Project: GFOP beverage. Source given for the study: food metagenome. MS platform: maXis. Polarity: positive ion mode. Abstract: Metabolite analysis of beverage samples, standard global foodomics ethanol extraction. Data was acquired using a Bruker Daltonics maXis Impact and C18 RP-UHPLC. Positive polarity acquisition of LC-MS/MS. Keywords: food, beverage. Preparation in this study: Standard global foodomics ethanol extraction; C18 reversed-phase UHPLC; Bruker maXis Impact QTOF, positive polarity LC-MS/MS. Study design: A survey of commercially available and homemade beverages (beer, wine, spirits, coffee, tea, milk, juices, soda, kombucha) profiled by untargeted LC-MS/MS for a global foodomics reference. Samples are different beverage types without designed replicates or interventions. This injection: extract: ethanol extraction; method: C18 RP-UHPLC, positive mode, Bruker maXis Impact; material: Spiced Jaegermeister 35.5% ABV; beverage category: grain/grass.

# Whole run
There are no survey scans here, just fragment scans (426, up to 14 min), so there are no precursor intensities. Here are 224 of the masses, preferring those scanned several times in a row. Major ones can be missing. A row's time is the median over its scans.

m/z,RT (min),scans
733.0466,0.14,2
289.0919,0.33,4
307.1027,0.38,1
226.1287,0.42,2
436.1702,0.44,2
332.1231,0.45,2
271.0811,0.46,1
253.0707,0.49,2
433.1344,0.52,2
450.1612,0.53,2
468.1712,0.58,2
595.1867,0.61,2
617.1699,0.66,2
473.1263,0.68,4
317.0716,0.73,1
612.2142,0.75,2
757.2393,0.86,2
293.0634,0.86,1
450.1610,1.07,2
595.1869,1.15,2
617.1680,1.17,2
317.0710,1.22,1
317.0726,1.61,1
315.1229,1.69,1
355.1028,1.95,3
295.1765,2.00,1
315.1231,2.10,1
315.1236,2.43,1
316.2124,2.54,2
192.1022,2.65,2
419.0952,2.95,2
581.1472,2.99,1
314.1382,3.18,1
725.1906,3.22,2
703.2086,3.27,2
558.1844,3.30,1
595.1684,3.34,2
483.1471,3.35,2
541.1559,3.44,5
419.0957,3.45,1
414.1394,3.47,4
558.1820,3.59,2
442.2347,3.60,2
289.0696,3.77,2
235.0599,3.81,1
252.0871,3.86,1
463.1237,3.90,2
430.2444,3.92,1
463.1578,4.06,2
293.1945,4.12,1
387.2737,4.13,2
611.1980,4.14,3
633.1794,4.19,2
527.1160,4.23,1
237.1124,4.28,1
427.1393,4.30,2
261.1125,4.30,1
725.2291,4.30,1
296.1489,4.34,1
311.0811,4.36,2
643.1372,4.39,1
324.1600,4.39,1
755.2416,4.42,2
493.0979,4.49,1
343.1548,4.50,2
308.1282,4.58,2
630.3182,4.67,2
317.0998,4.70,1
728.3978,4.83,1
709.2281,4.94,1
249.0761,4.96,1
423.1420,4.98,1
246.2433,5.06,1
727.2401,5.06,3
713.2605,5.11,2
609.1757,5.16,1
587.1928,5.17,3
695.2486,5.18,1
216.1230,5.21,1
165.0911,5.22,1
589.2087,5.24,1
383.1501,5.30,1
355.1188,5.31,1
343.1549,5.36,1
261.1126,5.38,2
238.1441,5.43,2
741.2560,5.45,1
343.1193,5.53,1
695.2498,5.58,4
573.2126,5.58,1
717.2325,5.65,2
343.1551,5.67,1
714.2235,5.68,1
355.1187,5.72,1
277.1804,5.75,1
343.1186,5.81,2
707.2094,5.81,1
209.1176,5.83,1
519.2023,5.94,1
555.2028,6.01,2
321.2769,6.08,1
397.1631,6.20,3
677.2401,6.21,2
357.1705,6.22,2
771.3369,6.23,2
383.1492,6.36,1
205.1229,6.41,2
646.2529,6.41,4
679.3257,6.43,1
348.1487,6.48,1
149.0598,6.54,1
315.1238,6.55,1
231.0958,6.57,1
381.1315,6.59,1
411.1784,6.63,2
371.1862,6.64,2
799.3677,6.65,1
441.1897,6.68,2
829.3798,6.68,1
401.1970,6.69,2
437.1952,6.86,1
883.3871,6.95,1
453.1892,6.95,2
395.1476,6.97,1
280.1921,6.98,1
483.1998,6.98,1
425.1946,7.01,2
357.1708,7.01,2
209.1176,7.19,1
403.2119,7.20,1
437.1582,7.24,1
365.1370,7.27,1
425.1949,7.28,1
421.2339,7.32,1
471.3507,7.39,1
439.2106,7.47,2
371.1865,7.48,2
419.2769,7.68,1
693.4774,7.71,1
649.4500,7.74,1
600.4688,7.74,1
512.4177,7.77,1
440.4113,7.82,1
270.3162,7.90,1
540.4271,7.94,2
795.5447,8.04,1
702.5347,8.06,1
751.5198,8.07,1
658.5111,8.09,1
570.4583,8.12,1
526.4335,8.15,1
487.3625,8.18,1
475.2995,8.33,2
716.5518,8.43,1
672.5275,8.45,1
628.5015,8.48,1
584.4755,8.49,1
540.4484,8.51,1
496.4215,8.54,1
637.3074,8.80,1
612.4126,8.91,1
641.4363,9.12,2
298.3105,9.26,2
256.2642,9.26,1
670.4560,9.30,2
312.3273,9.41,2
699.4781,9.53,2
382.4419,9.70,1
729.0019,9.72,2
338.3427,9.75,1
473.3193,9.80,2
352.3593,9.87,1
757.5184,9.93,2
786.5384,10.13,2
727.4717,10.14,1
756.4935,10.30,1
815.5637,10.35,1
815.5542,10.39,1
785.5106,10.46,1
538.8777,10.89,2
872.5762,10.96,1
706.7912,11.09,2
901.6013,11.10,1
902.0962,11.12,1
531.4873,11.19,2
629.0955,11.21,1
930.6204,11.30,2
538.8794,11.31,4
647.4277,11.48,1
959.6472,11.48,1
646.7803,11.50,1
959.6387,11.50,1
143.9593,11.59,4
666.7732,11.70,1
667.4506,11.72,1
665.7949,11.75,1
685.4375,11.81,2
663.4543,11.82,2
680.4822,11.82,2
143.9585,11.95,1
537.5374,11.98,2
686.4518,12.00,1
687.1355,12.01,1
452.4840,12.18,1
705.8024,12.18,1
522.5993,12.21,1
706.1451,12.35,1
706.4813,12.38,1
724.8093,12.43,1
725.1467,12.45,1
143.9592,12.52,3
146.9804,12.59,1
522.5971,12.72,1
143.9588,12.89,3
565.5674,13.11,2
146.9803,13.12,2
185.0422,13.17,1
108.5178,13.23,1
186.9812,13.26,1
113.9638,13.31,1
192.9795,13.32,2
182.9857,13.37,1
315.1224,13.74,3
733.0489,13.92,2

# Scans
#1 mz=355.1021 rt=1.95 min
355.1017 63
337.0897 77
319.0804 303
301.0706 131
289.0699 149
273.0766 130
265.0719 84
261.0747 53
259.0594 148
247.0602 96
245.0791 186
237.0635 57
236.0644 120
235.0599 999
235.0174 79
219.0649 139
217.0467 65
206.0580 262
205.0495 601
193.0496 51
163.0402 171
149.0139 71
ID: Tentative: Isobiflorin (C16H18O9, [M+H]+), Cc1cc(=O)c2c(O)cc(O)c(C3OC(CO)C(O)C(O)C3O)c2o1, or a close isomer.
Assigned peaks:
  193.0496 = C10H9O4+
  205.0495 = C11H9O4+
  206.0580 = C11H10O4+•
  219.0649 = C12H11O4+
  235.0599 = C12H11O5+
  247.0602 = C13H11O5+
  259.0594 = C14H11O5+
  265.0719 = C13H13O6+ (loss of C3H6O3)
  273.0766 = C15H13O5+
  289.0699 = C15H13O6+
  301.0706 = C16H13O6+ (loss of 3 H2O)
  319.0804 = C16H15O7+ (loss of 2 H2O)
  355.1017 = C16H19O9+ (precursor)

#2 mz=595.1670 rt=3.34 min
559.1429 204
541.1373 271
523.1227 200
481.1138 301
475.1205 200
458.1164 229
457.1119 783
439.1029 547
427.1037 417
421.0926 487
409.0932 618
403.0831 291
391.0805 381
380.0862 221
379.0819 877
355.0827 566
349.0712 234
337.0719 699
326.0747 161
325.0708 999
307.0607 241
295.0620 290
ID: Neutral formula C27H30O15 ([M+H]+); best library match Vicenin 2, SMILES O=c1cc(-c2ccc(O)cc2)oc2c(C3OC(CO)C(O)C(O)C3O)c(O)c(C3OC(CO)C(O)C(O)C3O)c(O)c12. Ambiguous: 5,7-dihydroxy-3-(4-hydroxyphenyl)-6,8-bis[3,4,5-trihydroxy-6-(hydroxymethyl)oxan-2-yl]chromen-4-one (O=c1c(-c2ccc(O)cc2)coc2c(C3OC(CO)C(O)C(O)C3O)c(O)c(C3OC(CO)C(O)C(O)C3O)c(O)c12) fits too.
Assigned peaks:
  295.0620 = C17H11O5+
  307.0607 = C18H11O5+
  325.0708 = C18H13O6+
  337.0719 = C19H13O6+
  355.0827 = C19H15O7+
  427.1037 = C22H19O9+
  457.1119 = C23H21O10+
  481.1138 = C25H21O10+
  523.1227 = C27H23O11+
  541.1373 = C27H25O12+ (loss of 3 H2O)
  559.1429 = C27H27O13+ (loss of 2 H2O)

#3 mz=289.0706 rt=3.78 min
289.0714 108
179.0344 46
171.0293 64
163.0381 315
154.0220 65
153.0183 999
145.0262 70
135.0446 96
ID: Level 2: Eriodictyol | C15H12O6 | [M+H]+ | c1c(C2CC(=O)c3c(O)cc(O)cc3O2)ccc(O)c1O The isomer 3-(3,4-Dihydroxyphenyl)-1-(2,4,6-trihydroxyphenyl)prop-2-en-1-one (O=C(C=Cc1ccc(O)c(O)c1)c1c(O)cc(O)cc1O) fits about as well.
Assigned peaks:
  135.0446 = C8H7O2+
  153.0183 = C7H5O4+
  171.0293 = C7H7O5+
  179.0344 = C9H7O4+
  289.0714 = C15H13O6+ (precursor)

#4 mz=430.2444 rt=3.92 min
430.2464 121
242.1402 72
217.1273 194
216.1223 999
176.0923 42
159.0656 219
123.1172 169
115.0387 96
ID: Likely COC(=O)CCC(=O)OCCN1C(C)(C)CC(OC(=O)CCC(=O)OC)CC1(C)C (C21H35NO8, [M+H]+).
Ranked candidates for C21H35NO8 [M+H]+:
  COC(=O)CCC(=O)OCCN1C(C)(C)CC(OC(=O)CCC(=O)OC)CC1(C)C (0.78)
  not listed (0.22)
Assigned peaks:
  115.0387 = C5H7O3+ (*C(=O)CCC(=O)OC)
  123.1172 = C9H15+
  159.0656 = C7H11O4+ (*CCOC(=O)CCC(=O)OC)
  176.0923 = C7H14NO4+
  216.1223 = C10H18NO4+
  242.1402 = C12H20NO4+
  430.2464 = C21H36NO8+ (precursor)

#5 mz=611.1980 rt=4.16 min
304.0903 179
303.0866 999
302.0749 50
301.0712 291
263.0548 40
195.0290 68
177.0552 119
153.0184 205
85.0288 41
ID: Putatively Hesperidin (C28H34O15, [M+H]+): COc1ccc(C2CC(=O)c3c(O)cc(OC4OC(COC5OC(C)C(O)C(O)C5O)C(O)C(O)C4O)cc3O2)cc1O Ambiguous: Neohesperidin (COc1ccc(C2CC(=O)c3c(O)cc(OC4OC(CO)C(O)C(O)C4OC4OC(C)C(O)C(O)C4O)cc3O2)cc1O) fits too.
Assigned peaks:
  85.0288 = C4H5O2+
  153.0184 = C7H5O4+
  177.0552 = C10H9O3+
  195.0290 = C9H7O5+
  263.0548 = C13H11O6+
  301.0712 = C16H13O6+
  303.0866 = C16H15O6+

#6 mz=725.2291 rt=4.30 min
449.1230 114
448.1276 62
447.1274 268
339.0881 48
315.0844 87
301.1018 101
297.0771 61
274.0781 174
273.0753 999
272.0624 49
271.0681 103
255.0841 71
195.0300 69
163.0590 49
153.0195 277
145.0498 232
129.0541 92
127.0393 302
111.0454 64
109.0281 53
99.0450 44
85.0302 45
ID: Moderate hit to Melitidin, CC1OC(OC2C(Oc3cc(O)c4c(c3)OC(c3ccc(O)cc3)CC4=O)OC(COC(=O)CC(C)(O)CC(=O)O)C(O)C2O)C(O)C(O)C1O; C33H40O18 as [M+H]+. The formula is firmer than the structure.
Assigned peaks:
  99.0450 = C5H7O2+
  109.0281 = C6H5O2+
  127.0393 = C6H7O3+
  129.0541 = C6H9O3+
  145.0498 = C6H9O4+
  195.0300 = C9H7O5+
  273.0753 = C15H13O5+
  297.0771 = C17H13O5+
  339.0881 = C19H15O6+

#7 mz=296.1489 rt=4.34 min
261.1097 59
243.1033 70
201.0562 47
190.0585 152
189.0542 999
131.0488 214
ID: Neutral formula C15H18O5 ([M+NH4]+); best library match Meranzin, SMILES COc1ccc2ccc(=O)oc2c1CC(O)C(C)(C)O.
Assigned peaks:
  131.0488 = C9H7O+
  243.1033 = C15H15O3+ (loss of 2 H2O + NH3)

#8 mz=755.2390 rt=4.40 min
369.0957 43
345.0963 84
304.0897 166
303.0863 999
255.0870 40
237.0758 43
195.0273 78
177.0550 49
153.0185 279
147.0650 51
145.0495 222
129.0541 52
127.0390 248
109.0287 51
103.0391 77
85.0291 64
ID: [M+H]+ of C34H42O19; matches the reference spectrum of COc1cc(C2CC(=O)c3c(O)cc(OC4OC(COC(=O)CC(C)(O)CC(=O)O)C(O)C(O)C4OC4OC(C)C(O)C(O)C4O)cc3O2)ccc1O. No standard was run, so an isomer is possible.
Assigned peaks:
  85.0291 = C4H5O2+
  103.0391 = C4H7O3+
  109.0287 = C6H5O2+
  127.0390 = C6H7O3+
  129.0541 = C6H9O3+
  145.0495 = C6H9O4+
  147.0650 = C6H11O4+
  153.0185 = C7H5O4+
  177.0550 = C10H9O3+
  237.0758 = C12H13O5+
  255.0870 = C12H15O6+
  303.0863 = C16H15O6+
  345.0963 = C18H17O7+
  369.0957 = C20H17O7+

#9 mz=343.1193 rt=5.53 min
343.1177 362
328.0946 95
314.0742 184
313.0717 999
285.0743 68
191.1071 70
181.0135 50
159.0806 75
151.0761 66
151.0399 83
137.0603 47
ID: Formula C19H18O6, ion [M+H]+. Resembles 6-Demethoxytangeretin (COc1ccc(-c2cc(=O)c3c(OC)cc(OC)c(OC)c3o2)cc1) but not peak for peak; possibly an isomer.
Assigned peaks:
  181.0135 = C8H5O5+
  285.0743 = C16H13O5+ (loss of C3H6O)
  313.0717 = C17H13O6+ (loss of C2H6)
  343.1177 = C19H19O6+ (precursor)

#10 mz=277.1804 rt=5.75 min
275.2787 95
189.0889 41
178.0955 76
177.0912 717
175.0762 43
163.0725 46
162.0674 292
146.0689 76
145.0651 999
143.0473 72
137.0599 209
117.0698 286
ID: C17H26O4, seen as [M+H-H2O]+. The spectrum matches 6-Gingerol, CCCCCC(O)CC(=O)CCc1ccc(O)c(OC)c1 (MSI level 2).
Assigned peaks:
  117.0698 = C9H9+
  137.0599 = C8H9O2+
  145.0651 = C10H9O+
  162.0674 = C10H10O2+•
  175.0762 = C11H11O2+
  177.0912 = C11H13O2+

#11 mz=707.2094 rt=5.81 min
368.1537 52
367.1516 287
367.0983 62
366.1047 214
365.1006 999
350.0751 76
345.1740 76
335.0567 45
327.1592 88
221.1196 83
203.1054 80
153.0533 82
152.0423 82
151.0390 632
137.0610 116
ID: Likely Scutellarein tetramethyl ether, COc1ccc(-c2cc(=O)c3c(OC)c(OC)c(OC)cc3o2)cc1 or a close isomer (C19H18O6, [2M+Na]+). Another ion of the same compound would help confirm this.
Assigned peaks:
  151.0390 = C8H7O3+
  153.0533 = C6H10NaO3+
  203.1054 = C11H16NaO2+
  327.1592 = C20H23O4+
  335.0567 = C19H11O6+
  367.1516 = C20H24NaO5+

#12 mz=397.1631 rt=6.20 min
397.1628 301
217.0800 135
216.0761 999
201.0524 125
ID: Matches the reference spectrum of 4-[2-(2,6-dimethoxy-4-prop-2-enylphenoxy)-1-hydroxypropyl]-2-methoxyphenol. Formula C21H26O6, ion [M+Na]+, structure C=CCc1cc(OC)c(OC(C)C(O)c2ccc(O)c(OC)c2)c(OC)c1.
Assigned peaks:
  201.0524 = C10H10NaO3+
  216.0761 = C11H13NaO3+•
  397.1628 = C21H26NaO6+ (precursor)

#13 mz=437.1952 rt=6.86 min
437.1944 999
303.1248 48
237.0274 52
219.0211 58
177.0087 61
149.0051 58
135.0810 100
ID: [M+Na]+ of C24H30O6; a weak lead is Dimethyldibenzylidene sorbitol, Cc1ccc(C2OC3COC(c4ccc(C)c(C)c4)OC3C(C(O)CO)O2)cc1C or something close to it.
Ranked candidates for C24H30O6 [M+Na]+:
  Dimethyldibenzylidene sorbitol, Cc1ccc(C2OC3COC(c4ccc(C)c(C)c4)OC3C(C(O)CO)O2)cc1C (0.50)
  CCc1ccc(C2OC3COC(c4ccc(CC)cc4)OC3C(C(O)CO)O2)cc1 (0.04)
  not listed (0.46)
Assigned peaks:
  135.0810 = C9H11O+
  303.1248 = C17H19O5+
  437.1944 = C24H30NaO6+ (precursor)

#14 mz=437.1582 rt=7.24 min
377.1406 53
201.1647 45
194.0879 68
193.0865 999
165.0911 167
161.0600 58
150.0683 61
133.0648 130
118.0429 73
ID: Likely C=CCc1cc(OC)c(OC(C)C(OC(C)=O)c2ccc3c(c2)OCO3)c(OC)c1 (C23H26O7, [M+Na]+).
Ranked candidates for C23H26O7 [M+Na]+:
  C=CCc1cc(OC)c(OC(C)C(OC(C)=O)c2ccc3c(c2)OCO3)c(OC)c1 (0.70)
  not listed (0.30)
Assigned peaks:
  133.0648 = C9H9O+
  161.0600 = C10H9O2+
  165.0911 = C10H13O2+
  193.0865 = C11H13O3+ (*Oc1c(OC)cc(CC=C)cc1OC)
  201.1647 = C15H21+
  377.1406 = C23H21O5+

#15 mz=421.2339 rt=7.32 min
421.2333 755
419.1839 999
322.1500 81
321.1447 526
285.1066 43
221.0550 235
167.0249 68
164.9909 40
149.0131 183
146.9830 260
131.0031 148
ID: Tri(butoxyethyl)phosphate, CCCCOCCOP(=O)(OCCOCCCC)OCCOCCCC; C18H39O7P, [M+Na]+. No standard was run.

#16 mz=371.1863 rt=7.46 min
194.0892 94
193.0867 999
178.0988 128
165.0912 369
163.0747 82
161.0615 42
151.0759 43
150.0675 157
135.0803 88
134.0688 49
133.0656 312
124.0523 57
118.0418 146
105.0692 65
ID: [M+H-H2O]+ of C22H28O6; a weak lead is C=CCc1cc(OC)c(OC(C)C(O)c2ccc(OC)c(OC)c2)c(OC)c1 or something close to it.
Ranked candidates for C22H28O6 [M+H-H2O]+:
  C=CCc1cc(OC)c(OC(C)C(O)c2ccc(OC)c(OC)c2)c(OC)c1 (0.34)
  C=CCc1cc(OC)c(OC(C)C(OC)c2ccc(O)c(OC)c2)c(OC)c1 (0.11)
  not listed (0.55)
Assigned peaks:
  105.0692 = C8H9+
  118.0418 = C8H6O+•
  133.0656 = C9H9O+
  135.0803 = C9H11O+
  150.0675 = C9H10O2+•
  151.0759 = C9H11O2+
  163.0747 = C10H11O2+
  165.0912 = C10H13O2+
  178.0988 = C11H14O2+•
  193.0867 = C11H13O3+

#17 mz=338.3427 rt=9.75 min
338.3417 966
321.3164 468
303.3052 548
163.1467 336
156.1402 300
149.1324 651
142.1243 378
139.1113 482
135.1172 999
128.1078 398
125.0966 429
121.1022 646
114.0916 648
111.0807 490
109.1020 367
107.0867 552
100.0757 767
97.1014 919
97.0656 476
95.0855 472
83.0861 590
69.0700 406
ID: Tentative: FA 22:1 amide (C22H43NO, [M+H]+). Double-bond position and branching are not determined.
Assigned peaks:
  69.0700 = C5H9+
  83.0861 = C6H11+
  95.0855 = C7H11+
  97.0656 = C6H9O+
  97.1014 = C7H13+
  100.0757 = C5H10NO+
  109.1020 = C8H13+
  111.0807 = C7H11O+
  114.0916 = C6H12NO+
  121.1022 = C9H13+
  125.0966 = C8H13O+
  128.1078 = C7H14NO+
  135.1172 = C10H15+
  139.1113 = C9H15O+
  149.1324 = C11H17+
  303.3052 = C22H39+ (loss of H2O + NH3)
  321.3164 = C22H41O+ (loss of NH3)
  338.3417 = C22H44NO+ (precursor)

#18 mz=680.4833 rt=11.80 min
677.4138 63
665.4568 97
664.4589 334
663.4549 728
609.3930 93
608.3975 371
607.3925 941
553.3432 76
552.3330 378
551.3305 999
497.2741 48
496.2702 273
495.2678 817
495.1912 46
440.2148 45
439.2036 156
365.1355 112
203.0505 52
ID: Likely Tris(2,4-di-tert-butylphenyl)phosphate, CC(C)(C)c1ccc(OP(=O)(Oc2ccc(C(C)(C)C)cc2C(C)(C)C)Oc2ccc(C(C)(C)C)cc2C(C)(C)C)c(C(C)(C)C)c1 (C42H63O4P, [M+NH4]+). Class: Organic phosphoric acids and derivatives.
Ranked candidates for C42H63O4P [M+NH4]+:
  Tris(2,4-di-tert-butylphenyl)phosphate, CC(C)(C)c1ccc(OP(=O)(Oc2ccc(C(C)(C)C)cc2C(C)(C)C)Oc2ccc(C(C)(C)C)cc2C(C)(C)C)c(C(C)(C)C)c1 (0.80)
  not listed (0.20)
Assigned peaks:
  439.2036 = C26H32O4P+
  495.2678 = C30H40O4P+
  551.3305 = C34H48O4P+
  553.3432 = C34H50O4P+
  607.3925 = C38H56O4P+ (loss of C4H11N)
  663.4549 = C42H64O4P+ (loss of NH3)

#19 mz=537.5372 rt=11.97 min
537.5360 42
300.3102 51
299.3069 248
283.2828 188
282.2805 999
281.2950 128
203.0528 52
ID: [M+H]+ of C34H68N2O2; a weak lead is N-[2-(hexadecanoylamino)ethyl]hexadecanamide, CCCCCCCCCCCCCCCC(=O)NCCNC(=O)CCCCCCCCCCCCCCC or something close to it.
Assigned peaks:
  281.2950 = C18H37N2+
  282.2805 = C18H36NO+
  299.3069 = C18H39N2O+
  537.5360 = C34H69N2O2+ (precursor)

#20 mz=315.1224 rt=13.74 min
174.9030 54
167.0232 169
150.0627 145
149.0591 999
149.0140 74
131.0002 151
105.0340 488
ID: Diethylene glycol dibenzoate, O=C(OCCOCCOC(=O)c1ccccc1)c1ccccc1 or a close isomer (C18H18O5, [M+H]+).
Ranked candidates for C18H18O5 [M+H]+:
  Diethylene glycol dibenzoate, O=C(OCCOCCOC(=O)c1ccccc1)c1ccccc1 (0.41)
  not listed (0.59)
Assigned peaks:
  105.0340 = C7H5O+
  149.0591 = C9H9O2+

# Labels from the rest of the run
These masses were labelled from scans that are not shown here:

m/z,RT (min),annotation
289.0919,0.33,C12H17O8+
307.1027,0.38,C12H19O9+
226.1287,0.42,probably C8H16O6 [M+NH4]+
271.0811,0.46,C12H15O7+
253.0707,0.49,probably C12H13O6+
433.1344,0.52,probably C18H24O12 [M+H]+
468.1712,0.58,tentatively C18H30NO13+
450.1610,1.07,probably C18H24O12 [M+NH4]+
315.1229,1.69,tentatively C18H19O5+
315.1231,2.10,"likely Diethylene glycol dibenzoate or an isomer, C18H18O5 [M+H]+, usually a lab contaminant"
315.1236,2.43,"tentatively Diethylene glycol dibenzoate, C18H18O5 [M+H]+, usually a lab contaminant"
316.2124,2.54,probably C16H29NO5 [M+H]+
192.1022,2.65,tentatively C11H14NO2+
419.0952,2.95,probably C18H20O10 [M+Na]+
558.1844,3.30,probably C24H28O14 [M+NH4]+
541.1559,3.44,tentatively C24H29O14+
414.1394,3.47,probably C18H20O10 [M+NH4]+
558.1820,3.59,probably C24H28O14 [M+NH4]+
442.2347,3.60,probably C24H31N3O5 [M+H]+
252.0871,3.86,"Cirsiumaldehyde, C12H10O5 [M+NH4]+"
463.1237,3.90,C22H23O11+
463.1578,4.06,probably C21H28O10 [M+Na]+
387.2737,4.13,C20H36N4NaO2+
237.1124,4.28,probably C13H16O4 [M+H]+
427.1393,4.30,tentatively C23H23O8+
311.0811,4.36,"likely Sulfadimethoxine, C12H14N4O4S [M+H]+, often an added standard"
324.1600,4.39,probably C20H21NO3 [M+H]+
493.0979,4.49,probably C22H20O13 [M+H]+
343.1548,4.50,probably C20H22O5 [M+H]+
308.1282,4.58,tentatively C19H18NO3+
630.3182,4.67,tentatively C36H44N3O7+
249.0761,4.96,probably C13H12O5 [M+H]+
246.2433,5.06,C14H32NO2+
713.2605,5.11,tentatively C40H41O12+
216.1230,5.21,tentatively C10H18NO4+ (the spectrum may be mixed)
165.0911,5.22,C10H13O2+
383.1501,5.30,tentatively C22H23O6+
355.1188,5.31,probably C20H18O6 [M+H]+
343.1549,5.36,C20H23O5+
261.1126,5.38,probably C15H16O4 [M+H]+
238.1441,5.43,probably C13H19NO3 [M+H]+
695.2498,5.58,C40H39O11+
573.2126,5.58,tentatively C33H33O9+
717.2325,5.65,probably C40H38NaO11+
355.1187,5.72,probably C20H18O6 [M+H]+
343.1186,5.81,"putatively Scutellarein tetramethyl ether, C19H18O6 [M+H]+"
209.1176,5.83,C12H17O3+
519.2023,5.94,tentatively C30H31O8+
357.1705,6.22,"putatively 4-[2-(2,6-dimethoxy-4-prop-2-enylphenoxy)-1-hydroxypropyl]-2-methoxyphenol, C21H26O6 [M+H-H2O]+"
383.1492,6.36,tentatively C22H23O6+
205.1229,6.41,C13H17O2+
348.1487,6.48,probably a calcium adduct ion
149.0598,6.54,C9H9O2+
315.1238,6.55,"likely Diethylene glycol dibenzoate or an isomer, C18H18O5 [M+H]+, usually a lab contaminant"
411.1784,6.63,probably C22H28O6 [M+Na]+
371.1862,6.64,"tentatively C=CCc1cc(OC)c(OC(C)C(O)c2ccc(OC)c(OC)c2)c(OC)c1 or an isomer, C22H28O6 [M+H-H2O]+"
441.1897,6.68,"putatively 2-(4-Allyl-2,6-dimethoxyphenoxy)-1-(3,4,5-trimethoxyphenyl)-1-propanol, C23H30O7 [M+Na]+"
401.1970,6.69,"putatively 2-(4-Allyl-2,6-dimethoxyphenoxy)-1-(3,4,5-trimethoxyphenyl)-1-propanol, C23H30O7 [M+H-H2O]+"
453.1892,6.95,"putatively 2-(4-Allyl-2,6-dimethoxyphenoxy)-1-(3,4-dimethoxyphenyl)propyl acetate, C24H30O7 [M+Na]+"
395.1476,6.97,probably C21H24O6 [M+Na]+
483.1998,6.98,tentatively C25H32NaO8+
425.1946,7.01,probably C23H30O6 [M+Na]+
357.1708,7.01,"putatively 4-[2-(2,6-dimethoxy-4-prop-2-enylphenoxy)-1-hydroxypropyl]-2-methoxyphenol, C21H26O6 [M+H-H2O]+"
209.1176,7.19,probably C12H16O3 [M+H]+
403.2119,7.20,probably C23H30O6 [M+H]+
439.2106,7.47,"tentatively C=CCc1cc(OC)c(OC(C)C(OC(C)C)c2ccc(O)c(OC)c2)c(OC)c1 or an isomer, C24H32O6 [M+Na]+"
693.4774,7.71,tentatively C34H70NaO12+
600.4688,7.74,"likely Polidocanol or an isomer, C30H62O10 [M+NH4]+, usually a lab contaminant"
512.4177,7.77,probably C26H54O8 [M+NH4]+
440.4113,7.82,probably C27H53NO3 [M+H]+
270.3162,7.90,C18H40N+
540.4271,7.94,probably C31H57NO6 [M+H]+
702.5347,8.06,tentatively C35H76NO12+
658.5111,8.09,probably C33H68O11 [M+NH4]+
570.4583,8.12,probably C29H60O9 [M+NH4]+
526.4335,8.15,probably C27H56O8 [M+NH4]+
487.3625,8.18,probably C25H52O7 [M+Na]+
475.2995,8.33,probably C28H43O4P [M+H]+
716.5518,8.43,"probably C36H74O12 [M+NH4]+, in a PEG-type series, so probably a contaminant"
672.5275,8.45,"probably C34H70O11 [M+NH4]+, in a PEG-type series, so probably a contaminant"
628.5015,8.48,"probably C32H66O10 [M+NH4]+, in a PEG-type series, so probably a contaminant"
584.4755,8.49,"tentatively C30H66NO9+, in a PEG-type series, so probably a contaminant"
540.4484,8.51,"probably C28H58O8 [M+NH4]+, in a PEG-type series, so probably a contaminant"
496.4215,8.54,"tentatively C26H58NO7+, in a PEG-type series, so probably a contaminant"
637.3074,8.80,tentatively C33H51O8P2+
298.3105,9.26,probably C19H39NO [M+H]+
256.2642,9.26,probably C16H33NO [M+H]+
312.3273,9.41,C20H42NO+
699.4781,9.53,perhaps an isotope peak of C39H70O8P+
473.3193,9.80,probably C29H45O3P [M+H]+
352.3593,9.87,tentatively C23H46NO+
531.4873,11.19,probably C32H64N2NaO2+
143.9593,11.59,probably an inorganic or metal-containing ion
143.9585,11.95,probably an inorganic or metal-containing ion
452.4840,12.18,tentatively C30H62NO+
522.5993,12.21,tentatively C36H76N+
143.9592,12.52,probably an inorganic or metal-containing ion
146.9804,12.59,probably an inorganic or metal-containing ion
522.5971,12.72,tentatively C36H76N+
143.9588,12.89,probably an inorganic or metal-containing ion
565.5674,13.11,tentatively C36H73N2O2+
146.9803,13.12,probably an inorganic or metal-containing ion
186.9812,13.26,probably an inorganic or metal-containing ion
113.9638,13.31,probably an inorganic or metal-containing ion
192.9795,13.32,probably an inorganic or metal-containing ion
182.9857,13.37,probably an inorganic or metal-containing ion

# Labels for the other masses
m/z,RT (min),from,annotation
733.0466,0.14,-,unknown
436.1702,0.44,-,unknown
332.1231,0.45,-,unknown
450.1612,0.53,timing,probably [M+NH4]+ of the molecule that gives 433.1344 (C18H24O12)
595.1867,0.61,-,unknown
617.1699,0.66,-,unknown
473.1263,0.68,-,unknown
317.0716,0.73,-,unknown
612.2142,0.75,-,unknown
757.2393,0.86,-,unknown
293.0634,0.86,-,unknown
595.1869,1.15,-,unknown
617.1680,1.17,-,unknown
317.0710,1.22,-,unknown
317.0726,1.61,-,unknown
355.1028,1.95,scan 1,"tentatively Isobiflorin or an isomer, C16H18O9 [M+H]+"
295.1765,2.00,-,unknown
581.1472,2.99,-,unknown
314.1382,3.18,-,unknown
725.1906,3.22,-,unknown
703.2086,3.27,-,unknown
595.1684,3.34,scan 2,"putatively Vicenin 2 or an isomer, C27H30O15 [M+H]+"
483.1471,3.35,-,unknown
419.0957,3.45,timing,probably [M+Na]+ of the molecule that gives 414.1394 (C18H20O10)
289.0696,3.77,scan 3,"putatively Eriodictyol or an isomer, C15H12O6 [M+H]+"
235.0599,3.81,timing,probably [M+H]+ of the molecule that gives 252.0871 (Cirsiumaldehyde)
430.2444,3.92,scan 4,"likely COC(=O)CCC(=O)OCCN1C(C)(C)CC(OC(=O)CCC(=O)OC)CC1(C)C, C21H35NO8 [M+H]+, usually a lab contaminant"
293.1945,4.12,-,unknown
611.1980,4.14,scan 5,"putatively Hesperidin or an isomer, C28H34O15 [M+H]+"
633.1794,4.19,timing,probably [M+Na]+ of the molecule that gives 611.1980 (putatively Hesperidin or an isomer)
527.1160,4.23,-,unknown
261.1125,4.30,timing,probably [M+H-H2O]+ of the molecule that gives 296.1489 (putatively Meranzin)
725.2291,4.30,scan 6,"tentatively Melitidin or an isomer, C33H40O18 [M+H]+"
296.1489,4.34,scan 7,"putatively Meranzin, C15H18O5 [M+NH4]+"
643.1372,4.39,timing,"probably [2M+Na]+ of the molecule that gives 311.0811 (likely Sulfadimethoxine), often an added standard"
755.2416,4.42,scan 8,"putatively COc1cc(C2CC(=O)c3c(O)cc(OC4OC(COC(=O)CC(C)(O)CC(=O)O)C(O)C(O)C4OC4OC(C)C(O)C(O)C4O)cc3O2)ccc1O or an isomer, C34H42O19 [M+H]+"
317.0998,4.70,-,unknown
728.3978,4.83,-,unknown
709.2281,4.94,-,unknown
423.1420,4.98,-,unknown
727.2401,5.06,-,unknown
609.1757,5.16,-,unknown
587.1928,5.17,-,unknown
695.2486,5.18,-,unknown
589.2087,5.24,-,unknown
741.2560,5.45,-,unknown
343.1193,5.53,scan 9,"tentatively 6-Demethoxytangeretin or an isomer, C19H18O6 [M+H]+"
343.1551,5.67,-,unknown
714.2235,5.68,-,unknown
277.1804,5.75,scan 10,"putatively 6-Gingerol, C17H26O4 [M+H-H2O]+"
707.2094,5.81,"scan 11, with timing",probably [2M+Na]+ of the molecule that gives 343.1186 (putatively Scutellarein tetramethyl ether)
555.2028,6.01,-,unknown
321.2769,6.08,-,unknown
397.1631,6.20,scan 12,"putatively 4-[2-(2,6-dimethoxy-4-prop-2-enylphenoxy)-1-hydroxypropyl]-2-methoxyphenol, C21H26O6 [M+Na]+"
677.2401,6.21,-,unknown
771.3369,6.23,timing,probably [2M+Na]+ of the molecule that gives 397.1631 (C21H26O6)
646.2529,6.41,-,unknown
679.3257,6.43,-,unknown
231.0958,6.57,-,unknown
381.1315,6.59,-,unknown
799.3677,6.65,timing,probably [2M+Na]+ of the molecule that gives 371.1862 (C22H28O6)
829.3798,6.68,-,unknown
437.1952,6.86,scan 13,"tentatively Dimethyldibenzylidene sorbitol or an isomer, C24H30O6 [M+Na]+"
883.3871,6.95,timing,probably [2M+Na]+ of the molecule that gives 453.1892 (C24H30O7)
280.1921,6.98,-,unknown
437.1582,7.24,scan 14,"likely C=CCc1cc(OC)c(OC(C)C(OC(C)=O)c2ccc3c(c2)OCO3)c(OC)c1, C23H26O7 [M+Na]+"
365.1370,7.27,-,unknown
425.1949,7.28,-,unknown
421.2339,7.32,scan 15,"likely Tri(butoxyethyl)phosphate, C18H39O7P [M+Na]+, usually a lab contaminant"
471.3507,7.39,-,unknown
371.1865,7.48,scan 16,"tentatively C=CCc1cc(OC)c(OC(C)C(O)c2ccc(OC)c(OC)c2)c(OC)c1 or an isomer, C22H28O6 [M+H-H2O]+"
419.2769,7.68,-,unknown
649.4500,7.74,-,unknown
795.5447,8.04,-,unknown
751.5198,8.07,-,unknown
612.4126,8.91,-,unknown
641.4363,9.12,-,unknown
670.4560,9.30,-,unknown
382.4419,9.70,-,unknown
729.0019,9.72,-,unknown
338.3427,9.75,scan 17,"tentatively FA 22:1 amide or an isomer, C22H43NO [M+H]+, usually a lab contaminant"
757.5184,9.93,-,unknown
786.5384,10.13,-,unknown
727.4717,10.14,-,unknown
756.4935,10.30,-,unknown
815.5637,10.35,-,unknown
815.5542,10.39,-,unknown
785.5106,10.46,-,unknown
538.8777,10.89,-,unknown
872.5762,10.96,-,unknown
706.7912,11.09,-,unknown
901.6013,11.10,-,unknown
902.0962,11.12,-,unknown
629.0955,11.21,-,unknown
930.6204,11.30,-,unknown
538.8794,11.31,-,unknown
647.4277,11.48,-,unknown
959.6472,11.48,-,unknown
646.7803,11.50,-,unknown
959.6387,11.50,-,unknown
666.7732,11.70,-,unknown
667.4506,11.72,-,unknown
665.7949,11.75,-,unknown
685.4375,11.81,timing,"probably [M+Na]+ of the molecule that gives 680.4822 (likely Tris(2,4-di-tert-butylphenyl)phosphate), usually a lab contaminant"
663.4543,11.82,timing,"probably [M+H]+ of the molecule that gives 680.4822 (likely Tris(2,4-di-tert-butylphenyl)phosphate), usually a lab contaminant"
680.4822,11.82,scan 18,"likely Tris(2,4-di-tert-butylphenyl)phosphate, C42H63O4P [M+NH4]+, usually a lab contaminant"
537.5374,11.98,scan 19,"tentatively N-[2-(hexadecanoylamino)ethyl]hexadecanamide or an isomer, C34H68N2O2 [M+H]+, usually a lab contaminant"
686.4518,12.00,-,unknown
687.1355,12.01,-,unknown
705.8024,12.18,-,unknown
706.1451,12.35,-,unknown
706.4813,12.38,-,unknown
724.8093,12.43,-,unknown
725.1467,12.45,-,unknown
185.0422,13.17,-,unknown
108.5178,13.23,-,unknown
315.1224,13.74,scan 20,"Diethylene glycol dibenzoate or an isomer, C18H18O5 [M+H]+, usually a lab contaminant"
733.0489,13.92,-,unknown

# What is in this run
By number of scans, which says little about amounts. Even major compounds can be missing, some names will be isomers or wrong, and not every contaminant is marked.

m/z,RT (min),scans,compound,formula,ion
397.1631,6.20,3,"putatively 4-[2-(2,6-dimethoxy-4-prop-2-enylphenoxy)-1-hydroxypropyl]-2-methoxyphenol",C21H26O6,[M+Na]+
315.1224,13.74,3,"Diethylene glycol dibenzoate or an isomer, usually a lab contaminant",C18H18O5,[M+H]+
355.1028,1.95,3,tentatively Isobiflorin or an isomer,C16H18O9,[M+H]+
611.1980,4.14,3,putatively Hesperidin or an isomer,C28H34O15,[M+H]+
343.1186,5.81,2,putatively Scutellarein tetramethyl ether,C19H18O6,[M+H]+
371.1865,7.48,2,tentatively C=CCc1cc(OC)c(OC(C)C(O)c2ccc(OC)c(OC)c2)c(OC)c1 or an isomer,C22H28O6,[M+H-H2O]+
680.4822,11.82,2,"likely Tris(2,4-di-tert-butylphenyl)phosphate, usually a lab contaminant",C42H63O4P,[M+NH4]+
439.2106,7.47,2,tentatively C=CCc1cc(OC)c(OC(C)C(OC(C)C)c2ccc(O)c(OC)c2)c(OC)c1 or an isomer,C24H32O6,[M+Na]+
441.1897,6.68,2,"putatively 2-(4-Allyl-2,6-dimethoxyphenoxy)-1-(3,4,5-trimethoxyphenyl)-1-propanol",C23H30O7,[M+Na]+
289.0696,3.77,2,putatively Eriodictyol or an isomer,C15H12O6,[M+H]+
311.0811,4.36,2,"likely Sulfadimethoxine, often an added standard",C12H14N4O4S,[M+H]+
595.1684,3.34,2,putatively Vicenin 2 or an isomer,C27H30O15,[M+H]+
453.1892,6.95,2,"putatively 2-(4-Allyl-2,6-dimethoxyphenoxy)-1-(3,4-dimethoxyphenyl)propyl acetate",C24H30O7,[M+Na]+
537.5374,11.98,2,"tentatively N-[2-(hexadecanoylamino)ethyl]hexadecanamide or an isomer, usually a lab contaminant",C34H68N2O2,[M+H]+
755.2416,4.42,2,putatively COc1cc(C2CC(=O)c3c(O)cc(OC4OC(COC(=O)CC(C)(O)CC(=O)O)C(O)C(O)C4OC4OC(C)C(O)C(O)C4O)cc3O2)ccc1O or an isomer,C34H42O19,[M+H]+
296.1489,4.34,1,putatively Meranzin,C15H18O5,[M+NH4]+
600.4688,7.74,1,"likely Polidocanol or an isomer, usually a lab contaminant",C30H62O10,[M+NH4]+
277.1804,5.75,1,putatively 6-Gingerol,C17H26O4,[M+H-H2O]+
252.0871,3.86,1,Cirsiumaldehyde,C12H10O5,[M+NH4]+
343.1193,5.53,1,tentatively 6-Demethoxytangeretin or an isomer,C19H18O6,[M+H]+
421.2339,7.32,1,"likely Tri(butoxyethyl)phosphate, usually a lab contaminant",C18H39O7P,[M+Na]+
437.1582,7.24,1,likely C=CCc1cc(OC)c(OC(C)C(OC(C)=O)c2ccc3c(c2)OCO3)c(OC)c1,C23H26O7,[M+Na]+
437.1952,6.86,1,tentatively Dimethyldibenzylidene sorbitol or an isomer,C24H30O6,[M+Na]+
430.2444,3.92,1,"likely COC(=O)CCC(=O)OCCN1C(C)(C)CC(OC(=O)CCC(=O)OC)CC1(C)C, usually a lab contaminant",C21H35NO8,[M+H]+
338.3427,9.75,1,"tentatively FA 22:1 amide or an isomer, usually a lab contaminant",C22H43NO,[M+H]+
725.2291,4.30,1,tentatively Melitidin or an isomer,C33H40O18,[M+H]+